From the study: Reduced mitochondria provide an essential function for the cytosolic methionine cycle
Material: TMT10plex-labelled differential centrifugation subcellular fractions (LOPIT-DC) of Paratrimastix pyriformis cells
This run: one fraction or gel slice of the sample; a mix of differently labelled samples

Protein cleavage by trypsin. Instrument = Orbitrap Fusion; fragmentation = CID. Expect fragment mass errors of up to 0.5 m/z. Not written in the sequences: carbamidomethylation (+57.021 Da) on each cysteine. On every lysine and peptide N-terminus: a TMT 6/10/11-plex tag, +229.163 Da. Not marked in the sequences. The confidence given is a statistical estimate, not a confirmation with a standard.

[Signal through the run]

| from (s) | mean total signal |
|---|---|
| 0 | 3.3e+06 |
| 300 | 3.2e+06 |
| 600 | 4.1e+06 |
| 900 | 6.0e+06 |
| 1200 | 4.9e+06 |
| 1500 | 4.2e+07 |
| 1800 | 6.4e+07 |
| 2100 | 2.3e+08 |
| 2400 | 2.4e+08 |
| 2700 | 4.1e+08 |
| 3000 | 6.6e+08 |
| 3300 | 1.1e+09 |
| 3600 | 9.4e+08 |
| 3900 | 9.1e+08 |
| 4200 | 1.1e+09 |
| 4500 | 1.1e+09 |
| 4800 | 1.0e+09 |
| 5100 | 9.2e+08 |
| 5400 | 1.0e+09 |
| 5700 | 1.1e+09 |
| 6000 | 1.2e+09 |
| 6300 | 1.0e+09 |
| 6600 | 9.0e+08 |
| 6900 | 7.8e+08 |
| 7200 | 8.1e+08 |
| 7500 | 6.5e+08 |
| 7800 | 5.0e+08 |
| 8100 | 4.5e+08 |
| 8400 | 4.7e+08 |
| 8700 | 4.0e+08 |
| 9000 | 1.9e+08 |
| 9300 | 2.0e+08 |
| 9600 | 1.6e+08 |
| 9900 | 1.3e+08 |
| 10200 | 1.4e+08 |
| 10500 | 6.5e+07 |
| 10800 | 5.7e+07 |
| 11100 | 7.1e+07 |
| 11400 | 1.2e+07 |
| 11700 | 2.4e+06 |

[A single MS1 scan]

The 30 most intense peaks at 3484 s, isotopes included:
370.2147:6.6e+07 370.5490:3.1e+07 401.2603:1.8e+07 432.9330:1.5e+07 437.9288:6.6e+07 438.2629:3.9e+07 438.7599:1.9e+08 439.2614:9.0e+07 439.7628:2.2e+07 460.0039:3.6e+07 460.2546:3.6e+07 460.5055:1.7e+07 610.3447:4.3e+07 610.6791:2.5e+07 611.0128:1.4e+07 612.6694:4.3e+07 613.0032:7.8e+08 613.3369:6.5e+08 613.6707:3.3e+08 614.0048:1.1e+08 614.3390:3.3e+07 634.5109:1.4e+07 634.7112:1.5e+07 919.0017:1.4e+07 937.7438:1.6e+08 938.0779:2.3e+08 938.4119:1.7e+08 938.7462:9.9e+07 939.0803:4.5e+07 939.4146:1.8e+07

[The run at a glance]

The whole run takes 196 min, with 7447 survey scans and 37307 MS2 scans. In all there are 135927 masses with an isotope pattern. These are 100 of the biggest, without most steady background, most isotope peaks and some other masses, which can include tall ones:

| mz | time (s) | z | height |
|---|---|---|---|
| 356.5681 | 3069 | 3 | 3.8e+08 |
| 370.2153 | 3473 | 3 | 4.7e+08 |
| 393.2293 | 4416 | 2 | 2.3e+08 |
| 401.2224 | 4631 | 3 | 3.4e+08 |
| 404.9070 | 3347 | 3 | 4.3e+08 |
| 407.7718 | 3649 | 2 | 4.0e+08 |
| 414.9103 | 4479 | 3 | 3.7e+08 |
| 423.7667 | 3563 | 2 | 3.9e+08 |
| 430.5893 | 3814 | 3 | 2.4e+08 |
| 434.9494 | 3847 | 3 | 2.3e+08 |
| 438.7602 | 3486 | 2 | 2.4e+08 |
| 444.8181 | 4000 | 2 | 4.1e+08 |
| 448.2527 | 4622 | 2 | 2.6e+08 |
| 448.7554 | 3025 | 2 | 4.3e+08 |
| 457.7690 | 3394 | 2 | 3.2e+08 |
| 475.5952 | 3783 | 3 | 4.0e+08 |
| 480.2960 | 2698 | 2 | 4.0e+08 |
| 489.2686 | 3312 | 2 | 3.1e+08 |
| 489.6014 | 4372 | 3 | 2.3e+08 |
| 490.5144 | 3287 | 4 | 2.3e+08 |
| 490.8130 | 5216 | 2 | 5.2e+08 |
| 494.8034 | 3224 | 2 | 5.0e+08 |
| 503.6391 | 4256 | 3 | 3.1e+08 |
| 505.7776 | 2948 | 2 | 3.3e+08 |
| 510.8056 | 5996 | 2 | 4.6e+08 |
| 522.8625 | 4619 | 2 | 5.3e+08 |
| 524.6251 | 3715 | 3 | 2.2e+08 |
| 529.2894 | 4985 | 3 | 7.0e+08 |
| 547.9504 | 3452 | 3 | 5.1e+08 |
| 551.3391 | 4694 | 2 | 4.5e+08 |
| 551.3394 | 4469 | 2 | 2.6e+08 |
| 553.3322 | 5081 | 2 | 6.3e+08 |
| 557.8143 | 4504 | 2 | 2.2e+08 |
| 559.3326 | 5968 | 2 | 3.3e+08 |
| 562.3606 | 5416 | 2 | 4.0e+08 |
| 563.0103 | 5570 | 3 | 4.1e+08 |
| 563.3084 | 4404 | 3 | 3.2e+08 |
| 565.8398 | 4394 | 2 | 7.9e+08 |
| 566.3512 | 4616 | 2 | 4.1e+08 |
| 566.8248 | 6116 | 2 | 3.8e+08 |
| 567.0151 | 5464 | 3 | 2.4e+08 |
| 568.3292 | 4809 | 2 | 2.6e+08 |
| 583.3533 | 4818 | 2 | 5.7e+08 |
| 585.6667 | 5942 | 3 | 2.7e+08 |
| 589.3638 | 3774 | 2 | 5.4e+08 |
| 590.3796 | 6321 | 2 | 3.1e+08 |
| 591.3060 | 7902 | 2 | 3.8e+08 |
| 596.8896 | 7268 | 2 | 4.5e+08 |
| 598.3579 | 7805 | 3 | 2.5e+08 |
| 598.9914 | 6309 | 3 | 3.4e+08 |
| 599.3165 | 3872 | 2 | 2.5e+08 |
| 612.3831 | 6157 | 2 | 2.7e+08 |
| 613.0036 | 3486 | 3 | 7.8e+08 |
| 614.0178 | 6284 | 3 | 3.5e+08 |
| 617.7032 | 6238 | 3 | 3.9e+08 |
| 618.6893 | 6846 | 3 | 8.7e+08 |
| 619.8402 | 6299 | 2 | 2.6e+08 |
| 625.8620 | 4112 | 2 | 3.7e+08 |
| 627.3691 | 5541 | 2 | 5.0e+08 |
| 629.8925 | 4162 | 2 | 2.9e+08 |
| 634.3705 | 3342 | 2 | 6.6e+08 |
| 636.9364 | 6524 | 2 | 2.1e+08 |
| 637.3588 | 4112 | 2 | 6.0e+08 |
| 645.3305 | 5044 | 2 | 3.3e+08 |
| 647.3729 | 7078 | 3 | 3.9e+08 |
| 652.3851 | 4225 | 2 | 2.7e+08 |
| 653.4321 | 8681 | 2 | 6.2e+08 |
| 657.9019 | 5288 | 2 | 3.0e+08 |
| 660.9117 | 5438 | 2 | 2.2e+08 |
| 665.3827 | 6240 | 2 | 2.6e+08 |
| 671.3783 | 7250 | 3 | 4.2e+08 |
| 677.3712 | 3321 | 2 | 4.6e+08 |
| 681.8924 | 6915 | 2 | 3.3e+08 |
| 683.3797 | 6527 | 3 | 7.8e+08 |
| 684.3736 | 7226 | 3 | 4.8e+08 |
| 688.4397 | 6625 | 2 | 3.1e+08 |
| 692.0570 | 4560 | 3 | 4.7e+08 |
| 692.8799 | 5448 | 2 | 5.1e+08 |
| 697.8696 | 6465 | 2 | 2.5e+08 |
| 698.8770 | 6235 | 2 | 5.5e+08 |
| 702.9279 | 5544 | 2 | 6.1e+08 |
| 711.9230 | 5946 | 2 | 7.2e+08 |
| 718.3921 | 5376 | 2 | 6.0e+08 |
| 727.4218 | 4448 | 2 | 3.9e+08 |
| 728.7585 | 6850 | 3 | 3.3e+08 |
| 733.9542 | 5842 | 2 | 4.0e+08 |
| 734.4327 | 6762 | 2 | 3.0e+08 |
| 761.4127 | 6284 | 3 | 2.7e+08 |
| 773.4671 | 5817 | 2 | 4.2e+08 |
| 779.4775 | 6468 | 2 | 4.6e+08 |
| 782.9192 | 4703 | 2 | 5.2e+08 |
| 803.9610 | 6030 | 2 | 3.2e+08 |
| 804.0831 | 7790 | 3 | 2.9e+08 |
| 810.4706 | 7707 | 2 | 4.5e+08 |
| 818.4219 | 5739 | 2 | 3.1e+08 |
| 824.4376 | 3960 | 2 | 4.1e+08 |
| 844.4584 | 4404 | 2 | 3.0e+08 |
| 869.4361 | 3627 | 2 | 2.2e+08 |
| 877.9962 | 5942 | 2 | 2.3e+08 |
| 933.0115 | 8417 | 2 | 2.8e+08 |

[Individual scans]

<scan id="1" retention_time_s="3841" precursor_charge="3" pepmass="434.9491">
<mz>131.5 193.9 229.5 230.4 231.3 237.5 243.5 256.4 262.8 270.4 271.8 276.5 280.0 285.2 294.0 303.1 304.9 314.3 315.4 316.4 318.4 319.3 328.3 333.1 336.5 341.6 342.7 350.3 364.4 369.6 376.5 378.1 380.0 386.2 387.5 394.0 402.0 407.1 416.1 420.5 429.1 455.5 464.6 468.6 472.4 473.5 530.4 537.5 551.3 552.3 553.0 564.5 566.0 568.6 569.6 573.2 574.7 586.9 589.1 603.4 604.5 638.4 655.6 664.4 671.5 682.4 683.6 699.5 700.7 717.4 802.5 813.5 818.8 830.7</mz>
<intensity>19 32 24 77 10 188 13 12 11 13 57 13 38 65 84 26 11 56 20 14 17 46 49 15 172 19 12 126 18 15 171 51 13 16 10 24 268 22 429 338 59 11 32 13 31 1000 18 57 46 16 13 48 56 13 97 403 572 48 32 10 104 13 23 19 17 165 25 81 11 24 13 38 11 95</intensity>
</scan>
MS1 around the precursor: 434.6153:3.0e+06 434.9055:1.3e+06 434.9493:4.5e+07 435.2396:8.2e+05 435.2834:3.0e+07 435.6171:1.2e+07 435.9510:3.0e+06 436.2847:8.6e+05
Best match: RVTIMPK
Certainty: very high, 99%
Could also be: none
Source protein: Histone H3 (PAPYR_2629, A0ABQ8URU0)
Marked peaks: 376.5 = y1, 473.5 = y2, 237.5 = y2(2+), 604.5 = y3, 717.4 = y4, 193.9 = b1(2+), 294.0 = b3(2+), 699.5 = b4, 350.3 = b4(2+), 830.7 = b5, 416.1 = b5(2+), 464.6 = b6(2+), 569.6 = b3-17

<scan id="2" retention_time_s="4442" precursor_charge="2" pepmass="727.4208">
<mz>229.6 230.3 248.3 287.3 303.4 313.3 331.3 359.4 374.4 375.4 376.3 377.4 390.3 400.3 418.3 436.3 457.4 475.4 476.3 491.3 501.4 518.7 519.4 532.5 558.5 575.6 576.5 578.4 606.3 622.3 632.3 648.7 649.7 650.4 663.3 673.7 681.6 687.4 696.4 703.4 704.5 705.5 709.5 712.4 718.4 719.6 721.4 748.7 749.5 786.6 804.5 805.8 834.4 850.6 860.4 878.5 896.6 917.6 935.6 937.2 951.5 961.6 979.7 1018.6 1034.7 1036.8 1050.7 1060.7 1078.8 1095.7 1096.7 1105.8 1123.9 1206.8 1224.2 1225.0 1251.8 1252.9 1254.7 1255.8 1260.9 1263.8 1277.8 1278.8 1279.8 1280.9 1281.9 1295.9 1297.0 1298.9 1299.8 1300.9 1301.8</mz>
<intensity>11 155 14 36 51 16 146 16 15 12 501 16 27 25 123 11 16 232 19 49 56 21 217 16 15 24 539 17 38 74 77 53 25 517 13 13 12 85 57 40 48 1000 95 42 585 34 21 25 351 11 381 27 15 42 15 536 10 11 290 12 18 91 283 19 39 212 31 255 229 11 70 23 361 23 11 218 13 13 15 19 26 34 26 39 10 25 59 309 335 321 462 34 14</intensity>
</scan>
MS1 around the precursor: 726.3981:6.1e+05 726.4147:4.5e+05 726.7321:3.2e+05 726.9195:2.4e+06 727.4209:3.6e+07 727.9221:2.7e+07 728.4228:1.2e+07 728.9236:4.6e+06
Best match: TSTMVETVK
Certainty: very high, 99%
Could also be: none
Source protein: a variant or close relative of Histone H2A (PAPYR_10303, A0ABQ8U8Z0)
Marked peaks: 376.3 = y1, 475.4 = y2, 576.5 = y3, 705.5 = y4, 804.5 = y5, 935.6 = y6, 1036.8 = y7, 1123.9 = y8, 331.3 = b1, 418.3 = b2, 519.4 = b3, 650.4 = b4, 749.5 = b5, 878.5 = b6, 979.7 = b7, 1078.8 = b8, 687.4 = y4-18, 1105.8 = y8-18, 400.3 = b2-18, 501.4 = b3-18, 961.6 = b7-18, 1060.7 = b8-18, 303.4 = a1, 390.3 = a2, 491.3 = a3, 1050.7 = a8, 718.4 = precursor-18(2+), 377.4 = y1 13C, 476.3 = y2 13C

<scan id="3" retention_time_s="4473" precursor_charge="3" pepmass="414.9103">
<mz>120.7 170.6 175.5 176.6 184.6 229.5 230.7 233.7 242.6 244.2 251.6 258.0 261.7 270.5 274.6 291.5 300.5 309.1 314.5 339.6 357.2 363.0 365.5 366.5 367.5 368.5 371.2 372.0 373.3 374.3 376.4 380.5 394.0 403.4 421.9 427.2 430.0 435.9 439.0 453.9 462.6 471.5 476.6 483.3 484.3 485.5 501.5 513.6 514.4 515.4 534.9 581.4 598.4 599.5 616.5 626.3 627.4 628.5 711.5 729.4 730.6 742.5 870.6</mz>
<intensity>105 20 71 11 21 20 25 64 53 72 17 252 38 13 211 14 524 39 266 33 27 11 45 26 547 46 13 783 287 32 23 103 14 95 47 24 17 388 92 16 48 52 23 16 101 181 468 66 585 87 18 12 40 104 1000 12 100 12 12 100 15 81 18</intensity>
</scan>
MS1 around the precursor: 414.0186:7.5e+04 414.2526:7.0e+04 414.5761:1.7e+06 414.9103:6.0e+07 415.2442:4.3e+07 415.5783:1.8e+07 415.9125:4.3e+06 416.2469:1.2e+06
Best match: HFLDQVVR
Certainty: very high, 99%
Could also be: none
Source protein: Histone H4 (PAPYR_1215, A0ABQ8UHJ3)
Marked peaks: 373.3 = y3, 501.5 = y4, 616.5 = y5, 309.1 = y5(2+), 729.4 = y6, 365.5 = y6(2+), 439.0 = y7(2+), 367.5 = b1, 514.4 = b2, 258.0 = b2(2+), 627.4 = b3, 314.5 = b3(2+), 742.5 = b4, 372.0 = b4(2+), 870.6 = b5, 435.9 = b5(2+), 485.5 = b6(2+), 484.3 = y4-17, 476.6 = b6-18(2+), 599.5 = a3, 368.5 = b1 13C, 374.3 = y3 13C, 515.4 = b2 13C, 628.5 = b3 13C

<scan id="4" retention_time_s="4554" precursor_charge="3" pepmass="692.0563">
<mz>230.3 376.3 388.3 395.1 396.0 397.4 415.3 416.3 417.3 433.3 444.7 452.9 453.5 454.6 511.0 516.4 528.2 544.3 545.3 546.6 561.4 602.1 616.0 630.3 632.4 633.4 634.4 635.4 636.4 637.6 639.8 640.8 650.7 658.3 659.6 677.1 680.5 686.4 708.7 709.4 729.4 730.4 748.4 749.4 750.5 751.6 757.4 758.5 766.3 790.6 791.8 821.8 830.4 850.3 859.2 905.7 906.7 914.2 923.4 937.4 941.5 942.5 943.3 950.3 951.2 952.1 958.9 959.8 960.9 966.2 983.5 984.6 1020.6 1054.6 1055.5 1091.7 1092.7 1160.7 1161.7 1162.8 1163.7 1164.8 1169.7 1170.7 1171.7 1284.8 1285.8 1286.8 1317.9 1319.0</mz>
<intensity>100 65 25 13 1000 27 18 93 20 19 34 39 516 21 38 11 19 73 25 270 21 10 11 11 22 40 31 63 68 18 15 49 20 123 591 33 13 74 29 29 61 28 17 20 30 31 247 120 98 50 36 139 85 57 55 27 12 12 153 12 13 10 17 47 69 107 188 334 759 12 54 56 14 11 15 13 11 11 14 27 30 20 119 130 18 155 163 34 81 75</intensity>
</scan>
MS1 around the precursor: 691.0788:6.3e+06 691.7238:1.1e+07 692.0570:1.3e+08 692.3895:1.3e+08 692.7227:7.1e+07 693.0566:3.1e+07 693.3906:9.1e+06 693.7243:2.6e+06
Best match: WQNVPEADDGKK
Certainty: very high, 98%
Could also be: none
Source protein: Elongation factor 2 (PAPYR_8680, A0ABQ8UCI6)
Marked peaks: 376.3 = y1, 790.6 = y3, 396.0 = y3(2+), 905.7 = y4, 453.5 = y4(2+), 546.6 = y6(2+), 1317.9 = y8, 659.6 = y8(2+), 766.3 = y10(2+), 830.4 = y11(2+), 416.3 = b1, 544.3 = b2, 658.3 = b3, 757.4 = b4, 983.5 = b6, 1169.7 = b8, 1284.8 = b9, 388.3 = a1, 417.3 = b1 13C, 545.3 = b2 13C, 758.5 = b4 13C, 906.7 = y4 13C, 1319.0 = y8 13C

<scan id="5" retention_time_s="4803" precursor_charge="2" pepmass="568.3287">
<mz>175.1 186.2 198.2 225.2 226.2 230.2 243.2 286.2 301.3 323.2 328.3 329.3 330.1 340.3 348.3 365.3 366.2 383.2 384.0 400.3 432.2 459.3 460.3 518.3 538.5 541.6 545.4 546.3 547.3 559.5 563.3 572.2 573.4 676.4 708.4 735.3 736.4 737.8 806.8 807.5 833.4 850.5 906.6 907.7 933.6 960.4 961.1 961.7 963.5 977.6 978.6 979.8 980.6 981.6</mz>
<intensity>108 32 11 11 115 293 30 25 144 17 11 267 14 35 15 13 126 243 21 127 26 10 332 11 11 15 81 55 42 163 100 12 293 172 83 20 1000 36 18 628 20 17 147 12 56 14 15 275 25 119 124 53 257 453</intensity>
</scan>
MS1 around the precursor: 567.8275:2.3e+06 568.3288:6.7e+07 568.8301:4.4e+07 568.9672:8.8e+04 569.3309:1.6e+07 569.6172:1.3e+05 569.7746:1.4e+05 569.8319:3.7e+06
Best match: VMLYPQR
Certainty: very high, 99%
Could also be: none
Source protein: 60S ribosomal protein L35a-1 (PAPYR_3119, A0ABQ8UT20)
Marked peaks: 175.1 = y1, 400.3 = y3, 563.3 = y4, 676.4 = y5, 807.5 = y6, 329.3 = b1, 460.3 = b2, 573.4 = b3, 736.4 = b4, 833.4 = b5, 961.7 = b6, 286.2 = y2-17, 383.2 = y3-17, 301.3 = a1, 432.2 = a2, 545.4 = a3, 708.4 = a4, 933.6 = a6, 559.5 = precursor-18(2+)

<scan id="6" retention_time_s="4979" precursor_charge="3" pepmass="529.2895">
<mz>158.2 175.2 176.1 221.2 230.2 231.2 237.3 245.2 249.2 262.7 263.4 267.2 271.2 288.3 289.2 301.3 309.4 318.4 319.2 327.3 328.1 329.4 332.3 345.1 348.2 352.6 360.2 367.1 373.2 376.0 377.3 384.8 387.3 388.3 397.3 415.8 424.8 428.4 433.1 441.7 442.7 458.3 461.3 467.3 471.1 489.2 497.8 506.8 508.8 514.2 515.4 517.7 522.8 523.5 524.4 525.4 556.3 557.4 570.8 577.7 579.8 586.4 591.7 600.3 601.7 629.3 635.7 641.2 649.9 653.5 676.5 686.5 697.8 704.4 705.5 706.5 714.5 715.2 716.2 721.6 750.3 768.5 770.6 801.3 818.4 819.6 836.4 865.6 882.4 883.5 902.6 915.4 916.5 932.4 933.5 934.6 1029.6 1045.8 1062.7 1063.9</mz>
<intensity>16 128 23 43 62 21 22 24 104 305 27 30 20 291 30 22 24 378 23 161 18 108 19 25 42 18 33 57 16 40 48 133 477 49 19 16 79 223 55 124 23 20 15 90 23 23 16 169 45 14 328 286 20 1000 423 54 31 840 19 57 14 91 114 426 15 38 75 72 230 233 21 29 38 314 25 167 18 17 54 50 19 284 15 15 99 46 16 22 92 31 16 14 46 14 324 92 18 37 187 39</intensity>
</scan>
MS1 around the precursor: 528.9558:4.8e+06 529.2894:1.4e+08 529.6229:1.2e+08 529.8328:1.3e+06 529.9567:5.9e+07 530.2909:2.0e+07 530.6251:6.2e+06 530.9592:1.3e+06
Best match: VVEFNDEHVLR
Certainty: very high, 99%
Could also be: none
Source protein: 40S ribosomal protein S6 (PAPYR_10162, A0ABQ8UC79)
Marked peaks: 175.2 = y1, 288.3 = y2, 387.3 = y3, 524.4 = y4, 262.7 = y4(2+), 653.5 = y5, 327.3 = y5(2+), 768.5 = y6, 384.8 = y6(2+), 882.4 = y7, 441.7 = y7(2+), 1029.6 = y8, 515.4 = y8(2+), 629.3 = y10(2+), 329.4 = b1, 428.4 = b2, 557.4 = b3, 704.4 = b4, 818.4 = b5, 933.5 = b6, 467.3 = b6(2+), 1062.7 = b7, 600.3 = b8(2+), 649.9 = b9(2+), 706.5 = b10(2+), 318.4 = y5-18(2+), 686.5 = b4-18, 916.5 = b6-17, 458.3 = b6-18(2+), 591.7 = b8-18(2+), 301.3 = a1, 676.5 = a4, 523.5 = precursor-18(3+), 388.3 = y3 13C, 525.4 = y4 13C, 705.5 = b4 13C, 883.5 = y7 13C, 934.6 = b6 13C, 1063.9 = b7 13C

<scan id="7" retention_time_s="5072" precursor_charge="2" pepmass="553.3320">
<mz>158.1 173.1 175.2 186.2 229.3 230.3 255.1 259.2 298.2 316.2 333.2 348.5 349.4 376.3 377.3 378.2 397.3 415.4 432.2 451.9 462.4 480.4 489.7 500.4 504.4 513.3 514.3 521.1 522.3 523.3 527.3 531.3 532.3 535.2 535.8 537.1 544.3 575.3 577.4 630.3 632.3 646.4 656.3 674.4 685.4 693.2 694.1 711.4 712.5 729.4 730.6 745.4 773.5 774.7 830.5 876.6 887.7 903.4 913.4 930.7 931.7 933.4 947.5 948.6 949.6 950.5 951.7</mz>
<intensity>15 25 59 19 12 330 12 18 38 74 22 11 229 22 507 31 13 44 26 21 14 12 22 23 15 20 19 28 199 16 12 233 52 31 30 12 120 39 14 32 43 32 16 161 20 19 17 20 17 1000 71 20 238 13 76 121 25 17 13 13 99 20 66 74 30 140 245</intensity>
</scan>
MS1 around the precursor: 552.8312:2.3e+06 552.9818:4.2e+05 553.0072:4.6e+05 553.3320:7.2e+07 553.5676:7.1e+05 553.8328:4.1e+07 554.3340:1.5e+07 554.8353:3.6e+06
Best match: FPTVVGTR
Certainty: very high, 99%
Could also be: none
Source protein: 60S ribosomal protein L10a (PAPYR_5675, A0ABQ8UKK6)
Marked peaks: 175.2 = y1, 333.2 = y3, 432.2 = y4, 531.3 = y5, 632.3 = y6, 729.4 = y7, 377.3 = b1, 575.3 = b3, 674.4 = b4, 773.5 = b5, 830.5 = b6, 931.7 = b7, 316.2 = y3-17, 513.3 = y5-18, 349.4 = a1, 646.4 = a4, 544.3 = precursor-18(2+), 378.2 = b1 13C, 532.3 = y5 13C, 730.6 = y7 13C

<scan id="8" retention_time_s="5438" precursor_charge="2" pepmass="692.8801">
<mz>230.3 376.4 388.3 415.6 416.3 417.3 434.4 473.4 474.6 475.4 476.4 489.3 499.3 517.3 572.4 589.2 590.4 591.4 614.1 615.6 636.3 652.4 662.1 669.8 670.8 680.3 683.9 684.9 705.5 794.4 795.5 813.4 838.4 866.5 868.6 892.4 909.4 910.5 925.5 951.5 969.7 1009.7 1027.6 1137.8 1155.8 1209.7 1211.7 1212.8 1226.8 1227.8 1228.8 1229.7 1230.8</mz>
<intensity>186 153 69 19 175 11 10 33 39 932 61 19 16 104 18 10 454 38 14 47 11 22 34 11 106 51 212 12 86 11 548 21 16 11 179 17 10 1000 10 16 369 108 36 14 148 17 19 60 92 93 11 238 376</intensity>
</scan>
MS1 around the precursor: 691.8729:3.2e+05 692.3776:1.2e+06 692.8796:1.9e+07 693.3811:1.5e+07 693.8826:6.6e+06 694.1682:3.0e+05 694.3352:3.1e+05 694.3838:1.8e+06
Best match: WTYDDVK
Certainty: very high, 99%
Could also be: none
Source protein: 40S ribosomal protein S5-2 (PAPYR_2054, A0ABQ8UT22)
Marked peaks: 376.4 = y1, 475.4 = y2, 590.4 = y3, 705.5 = y4, 868.6 = y5, 969.7 = y6, 416.3 = b1, 517.3 = b2, 680.3 = b3, 795.5 = b4, 910.5 = b5, 1009.7 = b6, 388.3 = a1, 652.4 = a3, 683.9 = precursor-18(2+), 417.3 = b1 13C, 476.4 = y2 13C, 591.4 = y3 13C

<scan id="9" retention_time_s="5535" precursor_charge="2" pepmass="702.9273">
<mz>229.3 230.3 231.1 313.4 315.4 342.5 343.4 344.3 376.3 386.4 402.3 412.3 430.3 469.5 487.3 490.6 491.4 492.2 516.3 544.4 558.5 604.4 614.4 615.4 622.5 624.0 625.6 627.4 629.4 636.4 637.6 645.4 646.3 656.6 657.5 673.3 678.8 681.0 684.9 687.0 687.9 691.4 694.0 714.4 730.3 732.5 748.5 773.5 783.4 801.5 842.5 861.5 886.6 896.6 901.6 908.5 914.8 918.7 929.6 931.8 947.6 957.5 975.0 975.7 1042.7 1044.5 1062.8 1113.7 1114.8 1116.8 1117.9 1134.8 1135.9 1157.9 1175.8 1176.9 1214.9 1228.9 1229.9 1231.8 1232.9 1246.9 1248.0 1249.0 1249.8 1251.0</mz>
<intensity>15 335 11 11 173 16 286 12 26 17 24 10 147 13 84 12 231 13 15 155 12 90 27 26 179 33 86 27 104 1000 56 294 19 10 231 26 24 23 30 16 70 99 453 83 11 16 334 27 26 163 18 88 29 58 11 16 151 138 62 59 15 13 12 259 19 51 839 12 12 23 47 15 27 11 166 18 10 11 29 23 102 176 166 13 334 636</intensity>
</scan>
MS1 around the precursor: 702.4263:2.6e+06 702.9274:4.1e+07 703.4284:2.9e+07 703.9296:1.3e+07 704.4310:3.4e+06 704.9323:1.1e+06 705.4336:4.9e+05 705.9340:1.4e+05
Best match: ISGGLGSIKD
Certainty: very high, 99%
Could also be: none
Source protein: 60S ribosomal protein L8-3 (PAPYR_2809, A0ABQ8UP62)
Marked peaks: 491.4 = y2, 604.4 = y3, 691.4 = y4, 748.5 = y5, 861.5 = y6, 918.7 = y7, 975.7 = y8, 1062.8 = y9, 343.4 = b1, 430.3 = b2, 487.3 = b3, 544.4 = b4, 657.5 = b5, 714.4 = b6, 801.5 = b7, 914.8 = b8, 636.4 = b9(2+), 783.4 = b7-18, 896.6 = b8-18, 315.4 = a1, 402.3 = a2, 773.5 = a7, 886.6 = a8, 694.0 = precursor-18(2+), 492.2 = y2 13C

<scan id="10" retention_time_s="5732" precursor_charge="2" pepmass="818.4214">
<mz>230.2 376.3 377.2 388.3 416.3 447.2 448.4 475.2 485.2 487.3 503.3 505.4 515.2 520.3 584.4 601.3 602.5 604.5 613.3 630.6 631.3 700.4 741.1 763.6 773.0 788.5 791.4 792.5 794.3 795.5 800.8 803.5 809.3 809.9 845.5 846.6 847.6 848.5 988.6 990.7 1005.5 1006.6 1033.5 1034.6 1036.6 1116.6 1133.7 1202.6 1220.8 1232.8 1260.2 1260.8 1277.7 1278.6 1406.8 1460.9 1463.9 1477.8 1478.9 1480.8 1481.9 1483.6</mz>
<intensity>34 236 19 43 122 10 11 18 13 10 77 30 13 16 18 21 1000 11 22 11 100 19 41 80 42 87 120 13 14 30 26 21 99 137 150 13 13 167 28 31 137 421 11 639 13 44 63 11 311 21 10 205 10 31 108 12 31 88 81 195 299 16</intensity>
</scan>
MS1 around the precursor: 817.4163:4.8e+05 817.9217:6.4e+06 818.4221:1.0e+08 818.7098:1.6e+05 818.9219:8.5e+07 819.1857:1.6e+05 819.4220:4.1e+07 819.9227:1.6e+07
Best match: WSQCGWPEK
Certainty: very high, 99%
Could also be: none
Source protein: 60S ribosomal protein L17 (PAPYR_9560, A0ABQ8UDM6)
Marked peaks: 376.3 = y1, 505.4 = y2, 602.5 = y3, 788.5 = y4, 845.5 = y5, 1005.5 = y6, 1133.7 = y7, 1220.8 = y8, 416.3 = b1, 503.3 = b2, 631.3 = b3, 791.4 = b4, 848.5 = b5, 1034.6 = b6, 988.6 = y6-17, 1116.6 = y7-17, 1202.6 = y8-18, 613.3 = b3-18, 388.3 = a1, 809.3 = precursor-18(2+), 377.2 = y1 13C, 792.5 = b4 13C, 846.6 = y5 13C

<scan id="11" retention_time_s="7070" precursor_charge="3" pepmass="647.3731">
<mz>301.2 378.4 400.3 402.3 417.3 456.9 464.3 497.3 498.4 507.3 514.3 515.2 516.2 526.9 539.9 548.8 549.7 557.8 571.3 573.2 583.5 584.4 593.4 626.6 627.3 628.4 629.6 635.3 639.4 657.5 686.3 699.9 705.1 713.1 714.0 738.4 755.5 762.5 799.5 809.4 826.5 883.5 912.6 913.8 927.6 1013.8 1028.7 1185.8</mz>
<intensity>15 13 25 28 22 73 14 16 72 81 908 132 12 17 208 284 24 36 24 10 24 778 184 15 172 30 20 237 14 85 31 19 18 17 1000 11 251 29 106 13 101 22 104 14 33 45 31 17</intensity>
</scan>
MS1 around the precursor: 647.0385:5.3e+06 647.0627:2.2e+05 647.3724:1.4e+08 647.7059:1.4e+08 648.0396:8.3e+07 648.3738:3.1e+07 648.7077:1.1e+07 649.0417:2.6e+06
Best match: EVDIIITTAQIPNQR
Certainty: very high, 99%
Could also be: none
Source protein: NAD(P) transhydrogenase, mitochondrial (PAPYR_8461, B0F474)
Marked peaks: 417.3 = y3, 514.3 = y4, 627.3 = y5, 755.5 = y6, 826.5 = y7, 927.6 = y8, 1028.7 = y9, 571.3 = y10(2+), 686.3 = b4, 799.5 = b5, 912.6 = b6, 1013.8 = b7, 507.3 = b7(2+), 557.8 = b8(2+), 1185.8 = b9, 593.4 = b9(2+), 657.5 = b10(2+), 714.0 = b11(2+), 762.5 = b12(2+), 883.5 = b14(2+), 498.4 = b7-18(2+), 548.8 = b8-18(2+), 584.4 = b9-18(2+), 515.2 = y4 13C, 628.4 = y5 13C

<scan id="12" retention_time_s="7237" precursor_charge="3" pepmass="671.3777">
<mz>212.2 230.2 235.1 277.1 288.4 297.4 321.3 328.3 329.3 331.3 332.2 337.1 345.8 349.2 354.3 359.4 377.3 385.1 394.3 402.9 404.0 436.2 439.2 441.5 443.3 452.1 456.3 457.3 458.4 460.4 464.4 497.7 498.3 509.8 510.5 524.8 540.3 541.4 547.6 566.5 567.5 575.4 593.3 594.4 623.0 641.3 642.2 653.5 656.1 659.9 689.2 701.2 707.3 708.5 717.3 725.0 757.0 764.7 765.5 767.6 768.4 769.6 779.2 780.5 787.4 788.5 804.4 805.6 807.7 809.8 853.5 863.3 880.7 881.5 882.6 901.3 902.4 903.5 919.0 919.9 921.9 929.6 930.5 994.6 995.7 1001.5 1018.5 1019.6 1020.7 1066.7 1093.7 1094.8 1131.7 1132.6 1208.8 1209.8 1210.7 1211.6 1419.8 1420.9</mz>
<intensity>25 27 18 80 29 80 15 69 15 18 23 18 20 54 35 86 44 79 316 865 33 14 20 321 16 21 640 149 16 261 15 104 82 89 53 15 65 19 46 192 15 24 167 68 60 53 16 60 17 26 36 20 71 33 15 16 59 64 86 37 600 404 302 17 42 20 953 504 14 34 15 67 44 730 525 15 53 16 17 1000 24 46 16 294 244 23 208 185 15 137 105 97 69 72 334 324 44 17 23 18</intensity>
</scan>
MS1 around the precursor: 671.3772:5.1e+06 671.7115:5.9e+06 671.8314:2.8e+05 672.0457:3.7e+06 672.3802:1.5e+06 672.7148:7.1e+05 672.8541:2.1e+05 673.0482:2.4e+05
Best match: FYEVILVDPNHPAIR
Certainty: very high, 99%
Could also be: none
Source protein: Ribosomal protein L15 (PAPYR_7334, A0ABQ8UDB3)
Marked peaks: 288.4 = y2, 359.4 = y3, 456.3 = y4, 593.3 = y5, 707.3 = y6, 354.3 = y6(2+), 804.4 = y7, 402.9 = y7(2+), 460.4 = y8(2+), 1018.5 = y9, 509.8 = y9(2+), 1131.7 = y10, 566.5 = y10(2+), 623.0 = y11(2+), 377.3 = b1, 540.3 = b2, 768.4 = b4, 881.5 = b5, 441.5 = b5(2+), 994.6 = b6, 497.7 = b6(2+), 1093.7 = b7, 547.6 = b7(2+), 1208.8 = b8, 653.5 = b9(2+), 1419.8 = b10, 779.2 = b11(2+), 919.9 = b14(2+), 575.4 = y5-18, 787.4 = y7-17, 1001.5 = y9-17, 349.2 = a1, 457.3 = y4 13C, 541.4 = b2 13C, 594.4 = y5 13C, 708.5 = y6 13C, 788.5 = y7-17 13C, 805.6 = y7 13C, 882.6 = b5 13C, 1420.9 = b10 13C

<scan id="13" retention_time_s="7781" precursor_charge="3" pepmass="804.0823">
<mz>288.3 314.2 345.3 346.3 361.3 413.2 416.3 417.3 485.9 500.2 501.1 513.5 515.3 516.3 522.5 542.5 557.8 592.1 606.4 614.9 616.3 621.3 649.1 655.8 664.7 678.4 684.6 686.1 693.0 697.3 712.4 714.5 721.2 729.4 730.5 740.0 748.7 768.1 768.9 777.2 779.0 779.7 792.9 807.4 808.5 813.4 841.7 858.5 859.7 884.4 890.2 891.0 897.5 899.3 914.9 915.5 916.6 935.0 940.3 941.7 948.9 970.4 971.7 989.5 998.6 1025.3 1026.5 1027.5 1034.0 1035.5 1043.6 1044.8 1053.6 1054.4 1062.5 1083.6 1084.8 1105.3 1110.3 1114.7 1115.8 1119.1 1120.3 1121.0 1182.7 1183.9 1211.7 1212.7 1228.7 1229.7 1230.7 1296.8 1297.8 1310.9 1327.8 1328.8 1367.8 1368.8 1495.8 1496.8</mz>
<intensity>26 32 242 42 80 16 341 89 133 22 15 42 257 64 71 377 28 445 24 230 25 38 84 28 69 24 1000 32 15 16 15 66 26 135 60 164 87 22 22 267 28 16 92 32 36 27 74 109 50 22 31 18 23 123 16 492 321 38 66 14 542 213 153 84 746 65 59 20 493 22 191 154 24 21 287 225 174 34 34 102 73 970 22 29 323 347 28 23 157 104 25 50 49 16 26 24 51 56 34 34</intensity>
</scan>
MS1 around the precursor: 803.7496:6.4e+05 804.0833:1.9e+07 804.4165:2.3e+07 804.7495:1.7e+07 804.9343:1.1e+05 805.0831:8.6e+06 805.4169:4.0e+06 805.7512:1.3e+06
Best match: MPYGEYLVNAQGEDVVAGIR
Certainty: very high, 99%
Could also be: none
Source protein: Pyruvate, phosphate dikinase (PPDK, A0SNX6)
Marked peaks: 288.3 = y2, 345.3 = y3, 416.3 = y4, 515.3 = y5, 729.4 = y7, 858.5 = y8, 915.5 = y9, 1043.6 = y10, 522.5 = y10(2+), 1114.7 = y11, 557.8 = y11(2+), 1228.7 = y12, 614.9 = y12(2+), 1327.8 = y13, 361.3 = b1, 678.4 = b4, 807.4 = b5, 970.4 = b6, 485.9 = b6(2+), 1083.6 = b7, 542.5 = b7(2+), 1182.7 = b8, 592.1 = b8(2+), 1296.8 = b9, 649.1 = b9(2+), 1367.8 = b10, 684.6 = b10(2+), 1495.8 = b11, 748.7 = b11(2+), 777.2 = b12(2+), 899.3 = b14(2+), 948.9 = b15(2+), 1034.0 = b17(2+), 1062.5 = b18(2+), 1211.7 = y12-17, 417.3 = y4 13C, 516.3 = y5 13C, 730.5 = y7 13C, 859.7 = y8 13C, 916.6 = y9 13C, 1084.8 = b7 13C, 1115.8 = y11 13C, 1212.7 = y12-17 13C, 1229.7 = y12 13C, 1297.8 = b9 13C, 1328.8 = y13 13C, 1496.8 = b11 13C

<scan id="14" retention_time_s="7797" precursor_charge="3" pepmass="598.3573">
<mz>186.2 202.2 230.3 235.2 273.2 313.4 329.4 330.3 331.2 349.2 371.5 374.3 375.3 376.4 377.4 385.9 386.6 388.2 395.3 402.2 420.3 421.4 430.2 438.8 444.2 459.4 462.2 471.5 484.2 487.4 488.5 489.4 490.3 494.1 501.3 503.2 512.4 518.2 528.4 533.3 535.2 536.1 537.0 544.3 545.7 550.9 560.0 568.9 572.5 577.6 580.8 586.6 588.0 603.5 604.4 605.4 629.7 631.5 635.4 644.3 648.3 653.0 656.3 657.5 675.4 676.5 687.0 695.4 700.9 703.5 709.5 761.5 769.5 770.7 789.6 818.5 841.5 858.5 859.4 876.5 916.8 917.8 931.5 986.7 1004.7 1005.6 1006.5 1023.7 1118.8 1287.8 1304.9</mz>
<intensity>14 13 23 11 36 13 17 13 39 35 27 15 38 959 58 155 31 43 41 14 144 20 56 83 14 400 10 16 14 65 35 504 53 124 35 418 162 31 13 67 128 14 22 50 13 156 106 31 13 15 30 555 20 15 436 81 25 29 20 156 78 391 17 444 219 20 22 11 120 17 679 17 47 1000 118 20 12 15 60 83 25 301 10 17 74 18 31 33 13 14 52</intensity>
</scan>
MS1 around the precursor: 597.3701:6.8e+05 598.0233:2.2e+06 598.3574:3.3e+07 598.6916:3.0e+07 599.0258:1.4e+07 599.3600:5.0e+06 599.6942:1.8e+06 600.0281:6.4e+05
Best match: GSIGLIFSNADLK
Certainty: very high, 99%
Could also be: none
Source protein: 60S acidic ribosomal protein P0 (PAPYR_723, A0ABQ8UW67)
Marked peaks: 376.4 = y1, 489.4 = y2, 604.4 = y3, 675.4 = y4, 789.6 = y5, 395.3 = y5(2+), 876.5 = y6, 438.8 = y6(2+), 1023.7 = y7, 512.4 = y7(2+), 568.9 = y8(2+), 487.4 = b3, 544.3 = b4, 657.5 = b5, 770.7 = b6, 385.9 = b6(2+), 917.8 = b7, 1004.7 = b8, 503.2 = b8(2+), 1304.9 = b11, 653.0 = b11(2+), 709.5 = b12(2+), 494.1 = b8-18(2+), 550.9 = b9-18(2+), 586.6 = b10-18(2+), 459.4 = a3 or b7(2+), 560.0 = b9(2+) or y8-18(2+), 700.9 = b12-18(2+) or b12-17(2+), 377.4 = y1 13C, 490.3 = y2 13C, 605.4 = y3 13C, 676.5 = y4 13C, 1005.6 = b8 13C

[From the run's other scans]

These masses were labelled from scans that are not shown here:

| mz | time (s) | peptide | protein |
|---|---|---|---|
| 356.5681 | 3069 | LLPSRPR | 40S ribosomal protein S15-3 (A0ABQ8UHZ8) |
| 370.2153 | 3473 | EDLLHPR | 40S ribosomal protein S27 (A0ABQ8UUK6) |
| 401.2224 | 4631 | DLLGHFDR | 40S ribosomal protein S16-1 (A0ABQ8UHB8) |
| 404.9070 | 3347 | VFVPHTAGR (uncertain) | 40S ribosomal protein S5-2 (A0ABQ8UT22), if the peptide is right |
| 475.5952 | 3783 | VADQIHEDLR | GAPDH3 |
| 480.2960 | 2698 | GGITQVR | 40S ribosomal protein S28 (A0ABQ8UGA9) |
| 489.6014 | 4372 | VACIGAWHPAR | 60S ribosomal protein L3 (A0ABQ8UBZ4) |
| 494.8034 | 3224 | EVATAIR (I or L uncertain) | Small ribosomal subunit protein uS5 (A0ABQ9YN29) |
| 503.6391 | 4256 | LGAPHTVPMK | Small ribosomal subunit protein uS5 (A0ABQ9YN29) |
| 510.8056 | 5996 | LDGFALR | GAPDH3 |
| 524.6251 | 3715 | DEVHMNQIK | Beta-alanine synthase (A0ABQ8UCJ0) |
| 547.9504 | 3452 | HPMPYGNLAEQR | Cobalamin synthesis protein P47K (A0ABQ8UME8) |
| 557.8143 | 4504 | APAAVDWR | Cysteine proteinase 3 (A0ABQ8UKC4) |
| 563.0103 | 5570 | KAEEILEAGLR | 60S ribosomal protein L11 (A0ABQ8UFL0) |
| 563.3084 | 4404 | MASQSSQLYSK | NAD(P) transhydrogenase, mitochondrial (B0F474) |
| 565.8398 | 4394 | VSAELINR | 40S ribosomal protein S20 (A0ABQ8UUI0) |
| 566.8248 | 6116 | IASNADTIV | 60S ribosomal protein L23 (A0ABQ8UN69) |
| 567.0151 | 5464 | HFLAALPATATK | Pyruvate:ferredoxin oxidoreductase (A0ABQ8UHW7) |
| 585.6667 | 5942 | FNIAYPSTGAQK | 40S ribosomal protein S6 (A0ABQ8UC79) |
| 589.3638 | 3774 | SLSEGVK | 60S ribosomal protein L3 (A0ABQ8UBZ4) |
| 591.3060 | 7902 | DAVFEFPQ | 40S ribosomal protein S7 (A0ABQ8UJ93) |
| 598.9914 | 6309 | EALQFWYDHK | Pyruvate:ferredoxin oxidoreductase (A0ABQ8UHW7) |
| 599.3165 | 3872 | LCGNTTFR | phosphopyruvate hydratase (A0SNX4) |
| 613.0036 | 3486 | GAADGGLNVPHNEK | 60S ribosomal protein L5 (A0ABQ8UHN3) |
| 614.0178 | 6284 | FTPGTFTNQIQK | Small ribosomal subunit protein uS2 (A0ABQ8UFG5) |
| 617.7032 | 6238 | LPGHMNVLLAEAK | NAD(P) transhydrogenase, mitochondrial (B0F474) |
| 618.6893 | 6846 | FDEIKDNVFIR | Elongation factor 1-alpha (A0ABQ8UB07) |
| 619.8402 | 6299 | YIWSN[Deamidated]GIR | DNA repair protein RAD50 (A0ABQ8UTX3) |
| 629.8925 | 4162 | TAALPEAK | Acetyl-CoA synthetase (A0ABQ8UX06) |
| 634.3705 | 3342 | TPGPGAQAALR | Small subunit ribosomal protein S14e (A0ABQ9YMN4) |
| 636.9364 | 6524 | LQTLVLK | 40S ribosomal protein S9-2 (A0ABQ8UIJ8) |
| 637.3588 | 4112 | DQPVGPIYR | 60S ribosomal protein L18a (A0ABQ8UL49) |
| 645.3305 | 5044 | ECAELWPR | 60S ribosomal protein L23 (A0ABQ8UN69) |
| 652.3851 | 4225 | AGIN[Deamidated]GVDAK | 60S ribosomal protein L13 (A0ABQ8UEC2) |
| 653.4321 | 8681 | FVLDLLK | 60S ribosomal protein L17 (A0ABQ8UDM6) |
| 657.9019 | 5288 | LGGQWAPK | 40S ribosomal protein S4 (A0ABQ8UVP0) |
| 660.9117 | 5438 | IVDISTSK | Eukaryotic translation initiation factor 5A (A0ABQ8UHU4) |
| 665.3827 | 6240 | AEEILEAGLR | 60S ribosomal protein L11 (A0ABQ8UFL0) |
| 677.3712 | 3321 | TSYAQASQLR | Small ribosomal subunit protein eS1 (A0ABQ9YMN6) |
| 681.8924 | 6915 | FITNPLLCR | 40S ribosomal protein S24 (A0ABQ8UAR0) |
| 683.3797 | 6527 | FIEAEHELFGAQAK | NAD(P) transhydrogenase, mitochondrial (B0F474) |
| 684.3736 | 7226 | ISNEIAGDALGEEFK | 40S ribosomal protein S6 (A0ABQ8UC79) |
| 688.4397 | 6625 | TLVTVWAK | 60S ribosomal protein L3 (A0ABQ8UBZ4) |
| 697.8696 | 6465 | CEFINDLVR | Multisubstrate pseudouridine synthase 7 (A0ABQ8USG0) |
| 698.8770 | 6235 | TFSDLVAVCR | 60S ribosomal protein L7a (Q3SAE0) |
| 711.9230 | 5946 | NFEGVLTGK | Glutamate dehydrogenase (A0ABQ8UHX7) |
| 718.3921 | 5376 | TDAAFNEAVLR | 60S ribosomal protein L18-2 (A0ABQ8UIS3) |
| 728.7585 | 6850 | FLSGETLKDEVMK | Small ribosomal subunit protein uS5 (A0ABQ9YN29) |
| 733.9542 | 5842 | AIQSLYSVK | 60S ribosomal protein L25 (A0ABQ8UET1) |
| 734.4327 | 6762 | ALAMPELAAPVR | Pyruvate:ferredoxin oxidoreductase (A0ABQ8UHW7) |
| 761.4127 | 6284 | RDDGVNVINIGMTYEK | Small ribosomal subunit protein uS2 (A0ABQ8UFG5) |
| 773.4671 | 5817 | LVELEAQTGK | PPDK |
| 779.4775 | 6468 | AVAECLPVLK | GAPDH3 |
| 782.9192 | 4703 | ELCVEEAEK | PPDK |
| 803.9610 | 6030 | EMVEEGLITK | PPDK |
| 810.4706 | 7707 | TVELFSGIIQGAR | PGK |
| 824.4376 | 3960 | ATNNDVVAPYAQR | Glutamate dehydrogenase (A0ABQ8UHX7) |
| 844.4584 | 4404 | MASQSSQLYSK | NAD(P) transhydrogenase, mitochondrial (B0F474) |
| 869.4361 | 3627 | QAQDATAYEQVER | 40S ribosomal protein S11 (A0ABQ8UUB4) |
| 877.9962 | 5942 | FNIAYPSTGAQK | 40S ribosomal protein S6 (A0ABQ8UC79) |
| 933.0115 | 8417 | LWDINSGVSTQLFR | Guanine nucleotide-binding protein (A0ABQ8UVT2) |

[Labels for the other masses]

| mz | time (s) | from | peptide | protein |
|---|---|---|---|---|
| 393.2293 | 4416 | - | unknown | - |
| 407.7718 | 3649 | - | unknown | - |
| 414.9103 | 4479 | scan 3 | HFLDQVVR | Histone H4 (A0ABQ8UHJ3) |
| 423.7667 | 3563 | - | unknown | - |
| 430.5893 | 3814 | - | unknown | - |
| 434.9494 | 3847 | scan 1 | RVTIMPK | Histone H3 (A0ABQ8URU0) |
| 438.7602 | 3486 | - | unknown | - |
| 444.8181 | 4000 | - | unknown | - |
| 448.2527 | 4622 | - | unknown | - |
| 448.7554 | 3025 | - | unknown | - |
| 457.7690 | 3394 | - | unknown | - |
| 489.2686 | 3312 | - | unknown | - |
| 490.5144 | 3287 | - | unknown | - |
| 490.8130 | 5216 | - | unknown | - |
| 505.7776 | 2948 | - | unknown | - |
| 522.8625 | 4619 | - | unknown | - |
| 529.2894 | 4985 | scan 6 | VVEFNDEHVLR | 40S ribosomal protein S6 (A0ABQ8UC79) |
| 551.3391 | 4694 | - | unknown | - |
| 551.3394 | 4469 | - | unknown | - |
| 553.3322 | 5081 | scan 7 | FPTVVGTR | 60S ribosomal protein L10a (A0ABQ8UKK6) |
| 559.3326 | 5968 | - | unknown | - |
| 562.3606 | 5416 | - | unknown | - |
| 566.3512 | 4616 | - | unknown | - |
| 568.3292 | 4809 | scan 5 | VMLYPQR | 60S ribosomal protein L35a-1 (A0ABQ8UT20) |
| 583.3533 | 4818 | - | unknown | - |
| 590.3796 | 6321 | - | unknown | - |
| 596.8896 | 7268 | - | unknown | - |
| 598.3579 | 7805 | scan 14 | GSIGLIFSNADLK | 60S acidic ribosomal protein P0 (A0ABQ8UW67) |
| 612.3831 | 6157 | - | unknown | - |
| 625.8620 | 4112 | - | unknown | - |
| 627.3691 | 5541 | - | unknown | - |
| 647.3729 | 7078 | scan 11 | EVDIIITTAQIPNQR | NAD(P) transhydrogenase, mitochondrial (B0F474) |
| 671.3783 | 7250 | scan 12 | FYEVILVDPNHPAIR | Ribosomal protein L15 (A0ABQ8UDB3) |
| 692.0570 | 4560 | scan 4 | WQNVPEADDGKK | Elongation factor 2 (A0ABQ8UCI6) |
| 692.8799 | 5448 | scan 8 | WTYDDVK | 40S ribosomal protein S5-2 (A0ABQ8UT22) |
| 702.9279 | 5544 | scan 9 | ISGGLGSIKD | 60S ribosomal protein L8-3 (A0ABQ8UP62) |
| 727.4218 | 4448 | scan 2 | TSTMVETVK | a variant or close relative of Histone H2A (A0ABQ8U8Z0) |
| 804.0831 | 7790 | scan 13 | MPYGEYLVNAQGEDVVAGIR | PPDK |
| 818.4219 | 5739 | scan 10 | WSQCGWPEK | 60S ribosomal protein L17 (A0ABQ8UDM6) |

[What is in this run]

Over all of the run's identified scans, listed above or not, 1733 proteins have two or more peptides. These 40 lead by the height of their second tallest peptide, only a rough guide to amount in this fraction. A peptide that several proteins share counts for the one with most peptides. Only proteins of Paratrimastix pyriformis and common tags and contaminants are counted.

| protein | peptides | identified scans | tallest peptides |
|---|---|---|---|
| Glutamate dehydrogenase (PAPYR_6291, A0ABQ8UHX7) | 54 | 90 | 7.2e+08 6.0e+08 4.1e+08 |
| 40S ribosomal protein S6 (PAPYR_10162, A0ABQ8UC79) | 13 | 22 | 7.0e+08 4.8e+08 2.7e+08 |
| Glyceraldehyde-3-phosphate dehydrogenase (GAPDH3, A0SNX1) | 31 | 40 | 4.6e+08 4.6e+08 4.0e+08 |
| 40S ribosomal protein S5-2 (PAPYR_2054, A0ABQ8UT22) | 13 | 24 | 5.1e+08 4.3e+08 9.6e+07 |
| Pyruvate, phosphate dikinase (PPDK, A0SNX6) | 76 | 150 | 5.2e+08 4.2e+08 3.2e+08 |
| NAD(P) transhydrogenase, mitochondrial (PAPYR_8461, B0F474) | 72 | 153 | 7.8e+08 3.9e+08 3.9e+08 |
| Small ribosomal subunit protein uS5 (PAPYR_3438, A0ABQ9YN29) | 24 | 31 | 5.0e+08 3.3e+08 3.1e+08 |
| 60S ribosomal protein L23 (PAPYR_3987, A0ABQ8UN69) | 5 | 7 | 3.8e+08 3.3e+08 1.9e+08 |
| 60S ribosomal protein L3 (PAPYR_9099, A0ABQ8UBZ4) | 22 | 80 | 5.4e+08 3.1e+08 2.3e+08 |
| 60S ribosomal protein L17 (PAPYR_9560, A0ABQ8UDM6) | 8 | 14 | 6.2e+08 3.1e+08 7.3e+06 |
| Pyruvate:ferredoxin oxidoreductase (PAPYR_5359, A0ABQ8UHW7) | 70 | 89 | 3.4e+08 3.0e+08 2.4e+08 |
| Small ribosomal subunit protein uS2 (PAPYR_6278, A0ABQ8UFG5) | 24 | 44 | 3.5e+08 2.7e+08 8.4e+07 |
| 60S ribosomal protein L11 (PAPYR_9402, A0ABQ8UFL0) | 8 | 14 | 4.1e+08 2.6e+08 4.5e+06 |
| Histone H3 (PAPYR_2629, A0ABQ8URU0) | 9 | 11 | 5.7e+08 2.3e+08 9.2e+07 |
| Phosphoglycerate kinase (PGK, A0SNX2) | 36 | 59 | 4.5e+08 2.0e+08 1.7e+08 |
| Nucleolin S homeolog (PAPYR_8034, A0ABQ8UBH7) | 28 | 52 | 2.0e+08 1.6e+08 1.6e+07 |
| Pyruvate:ferredoxin oxidoreductase (PAPYR_12211, A0ABQ8U3W5) | 38 | 47 | 2.1e+08 1.6e+08 5.2e+07 |
| 60S ribosomal protein L7a (PAPYR_7921, Q3SAE0) | 12 | 18 | 5.5e+08 1.6e+08 1.4e+08 |
| 40S ribosomal protein S15-3 (PAPYR_5395, A0ABQ8UHZ8) | 10 | 13 | 3.8e+08 1.6e+08 4.8e+07 |
| 60S acidic ribosomal protein P0 (PAPYR_723, A0ABQ8UW67) | 20 | 32 | 2.5e+08 1.5e+08 9.3e+07 |
| Small ribosomal subunit protein eS1 (PAPYR_7899, A0ABQ9YMN6) | 23 | 31 | 4.6e+08 1.5e+08 9.7e+07 |
| Beta-alanine synthase (PAPYR_7641, A0ABQ8UCJ0) | 21 | 27 | 2.2e+08 1.4e+08 7.1e+07 |
| 60S ribosomal protein L13a (PAPYR_5686, A0ABQ8UI61) | 7 | 8 | 1.9e+08 1.4e+08 8.1e+07 |
| phosphopyruvate hydratase (PAPYR_1396, A0SNX4) | 19 | 30 | 2.5e+08 1.3e+08 3.6e+07 |
| Aminomethyltransferase (PAPYR_11848, A0ABQ8U2Y0) | 12 | 15 | 1.6e+08 1.3e+08 6.8e+07 |
| Calnexin 1 (PAPYR_8154, A0ABQ8UFE8) | 18 | 33 | 1.8e+08 1.2e+08 3.3e+07 |
| Cysteine proteinase 3 (PAPYR_4422, A0ABQ8UKC4) | 12 | 16 | 2.2e+08 1.2e+08 4.8e+07 |
| DOMON domain-containing protein (PAPYR_83, A0ABQ8UWN4) | 9 | 15 | 1.5e+08 1.2e+08 3.1e+07 |
| 40S ribosomal protein S16-1 (PAPYR_5594, A0ABQ8UHB8) | 9 | 13 | 3.4e+08 1.1e+08 7.6e+07 |
| 60S ribosomal protein L12-A (PAPYR_9600, A0ABQ8UAS1) | 6 | 7 | 1.5e+08 1.1e+08 4.7e+06 |
| Cobalamin synthesis protein P47K (PAPYR_6463, A0ABQ8UME8) | 35 | 58 | 5.1e+08 1.0e+08 6.0e+07 |
| 40S ribosomal protein S7 (PAPYR_4824, A0ABQ8UJ93) | 12 | 34 | 3.8e+08 1.0e+08 5.9e+07 |
| 60S ribosomal protein L8-3 (PAPYR_2809, A0ABQ8UP62) | 17 | 22 | 6.1e+08 1.0e+08 7.2e+07 |
| 60S ribosomal protein L25 (PAPYR_9730, A0ABQ8UET1) | 7 | 12 | 4.0e+08 1.0e+08 3.0e+07 |
| Centromere/microtubule-binding protein cbf5 (PAPYR_3224, A0ABQ8UN45) | 14 | 17 | 1.4e+08 9.6e+07 4.9e+07 |
| Histone H4 (PAPYR_1215, A0ABQ8UHJ3) | 7 | 9 | 3.7e+08 9.4e+07 6.9e+07 |
| Elongation factor 2 (PAPYR_8680, A0ABQ8UCI6) | 41 | 60 | 4.7e+08 9.2e+07 6.9e+07 |
| Acetyl-CoA synthetase (PAPYR_6378, A0ABQ8UIG0) | 24 | 30 | 1.1e+08 9.1e+07 3.6e+07 |
| Ubiquitinconjugating enzyme subfamily protein (PAPYR_6789, A0ABQ8UK41) | 31 | 42 | 1.0e+08 8.7e+07 6.1e+07 |
| Nucleolar protein 56 (PAPYR_10545, A0ABQ8UBD6) | 16 | 24 | 9.1e+07 8.2e+07 2.9e+07 |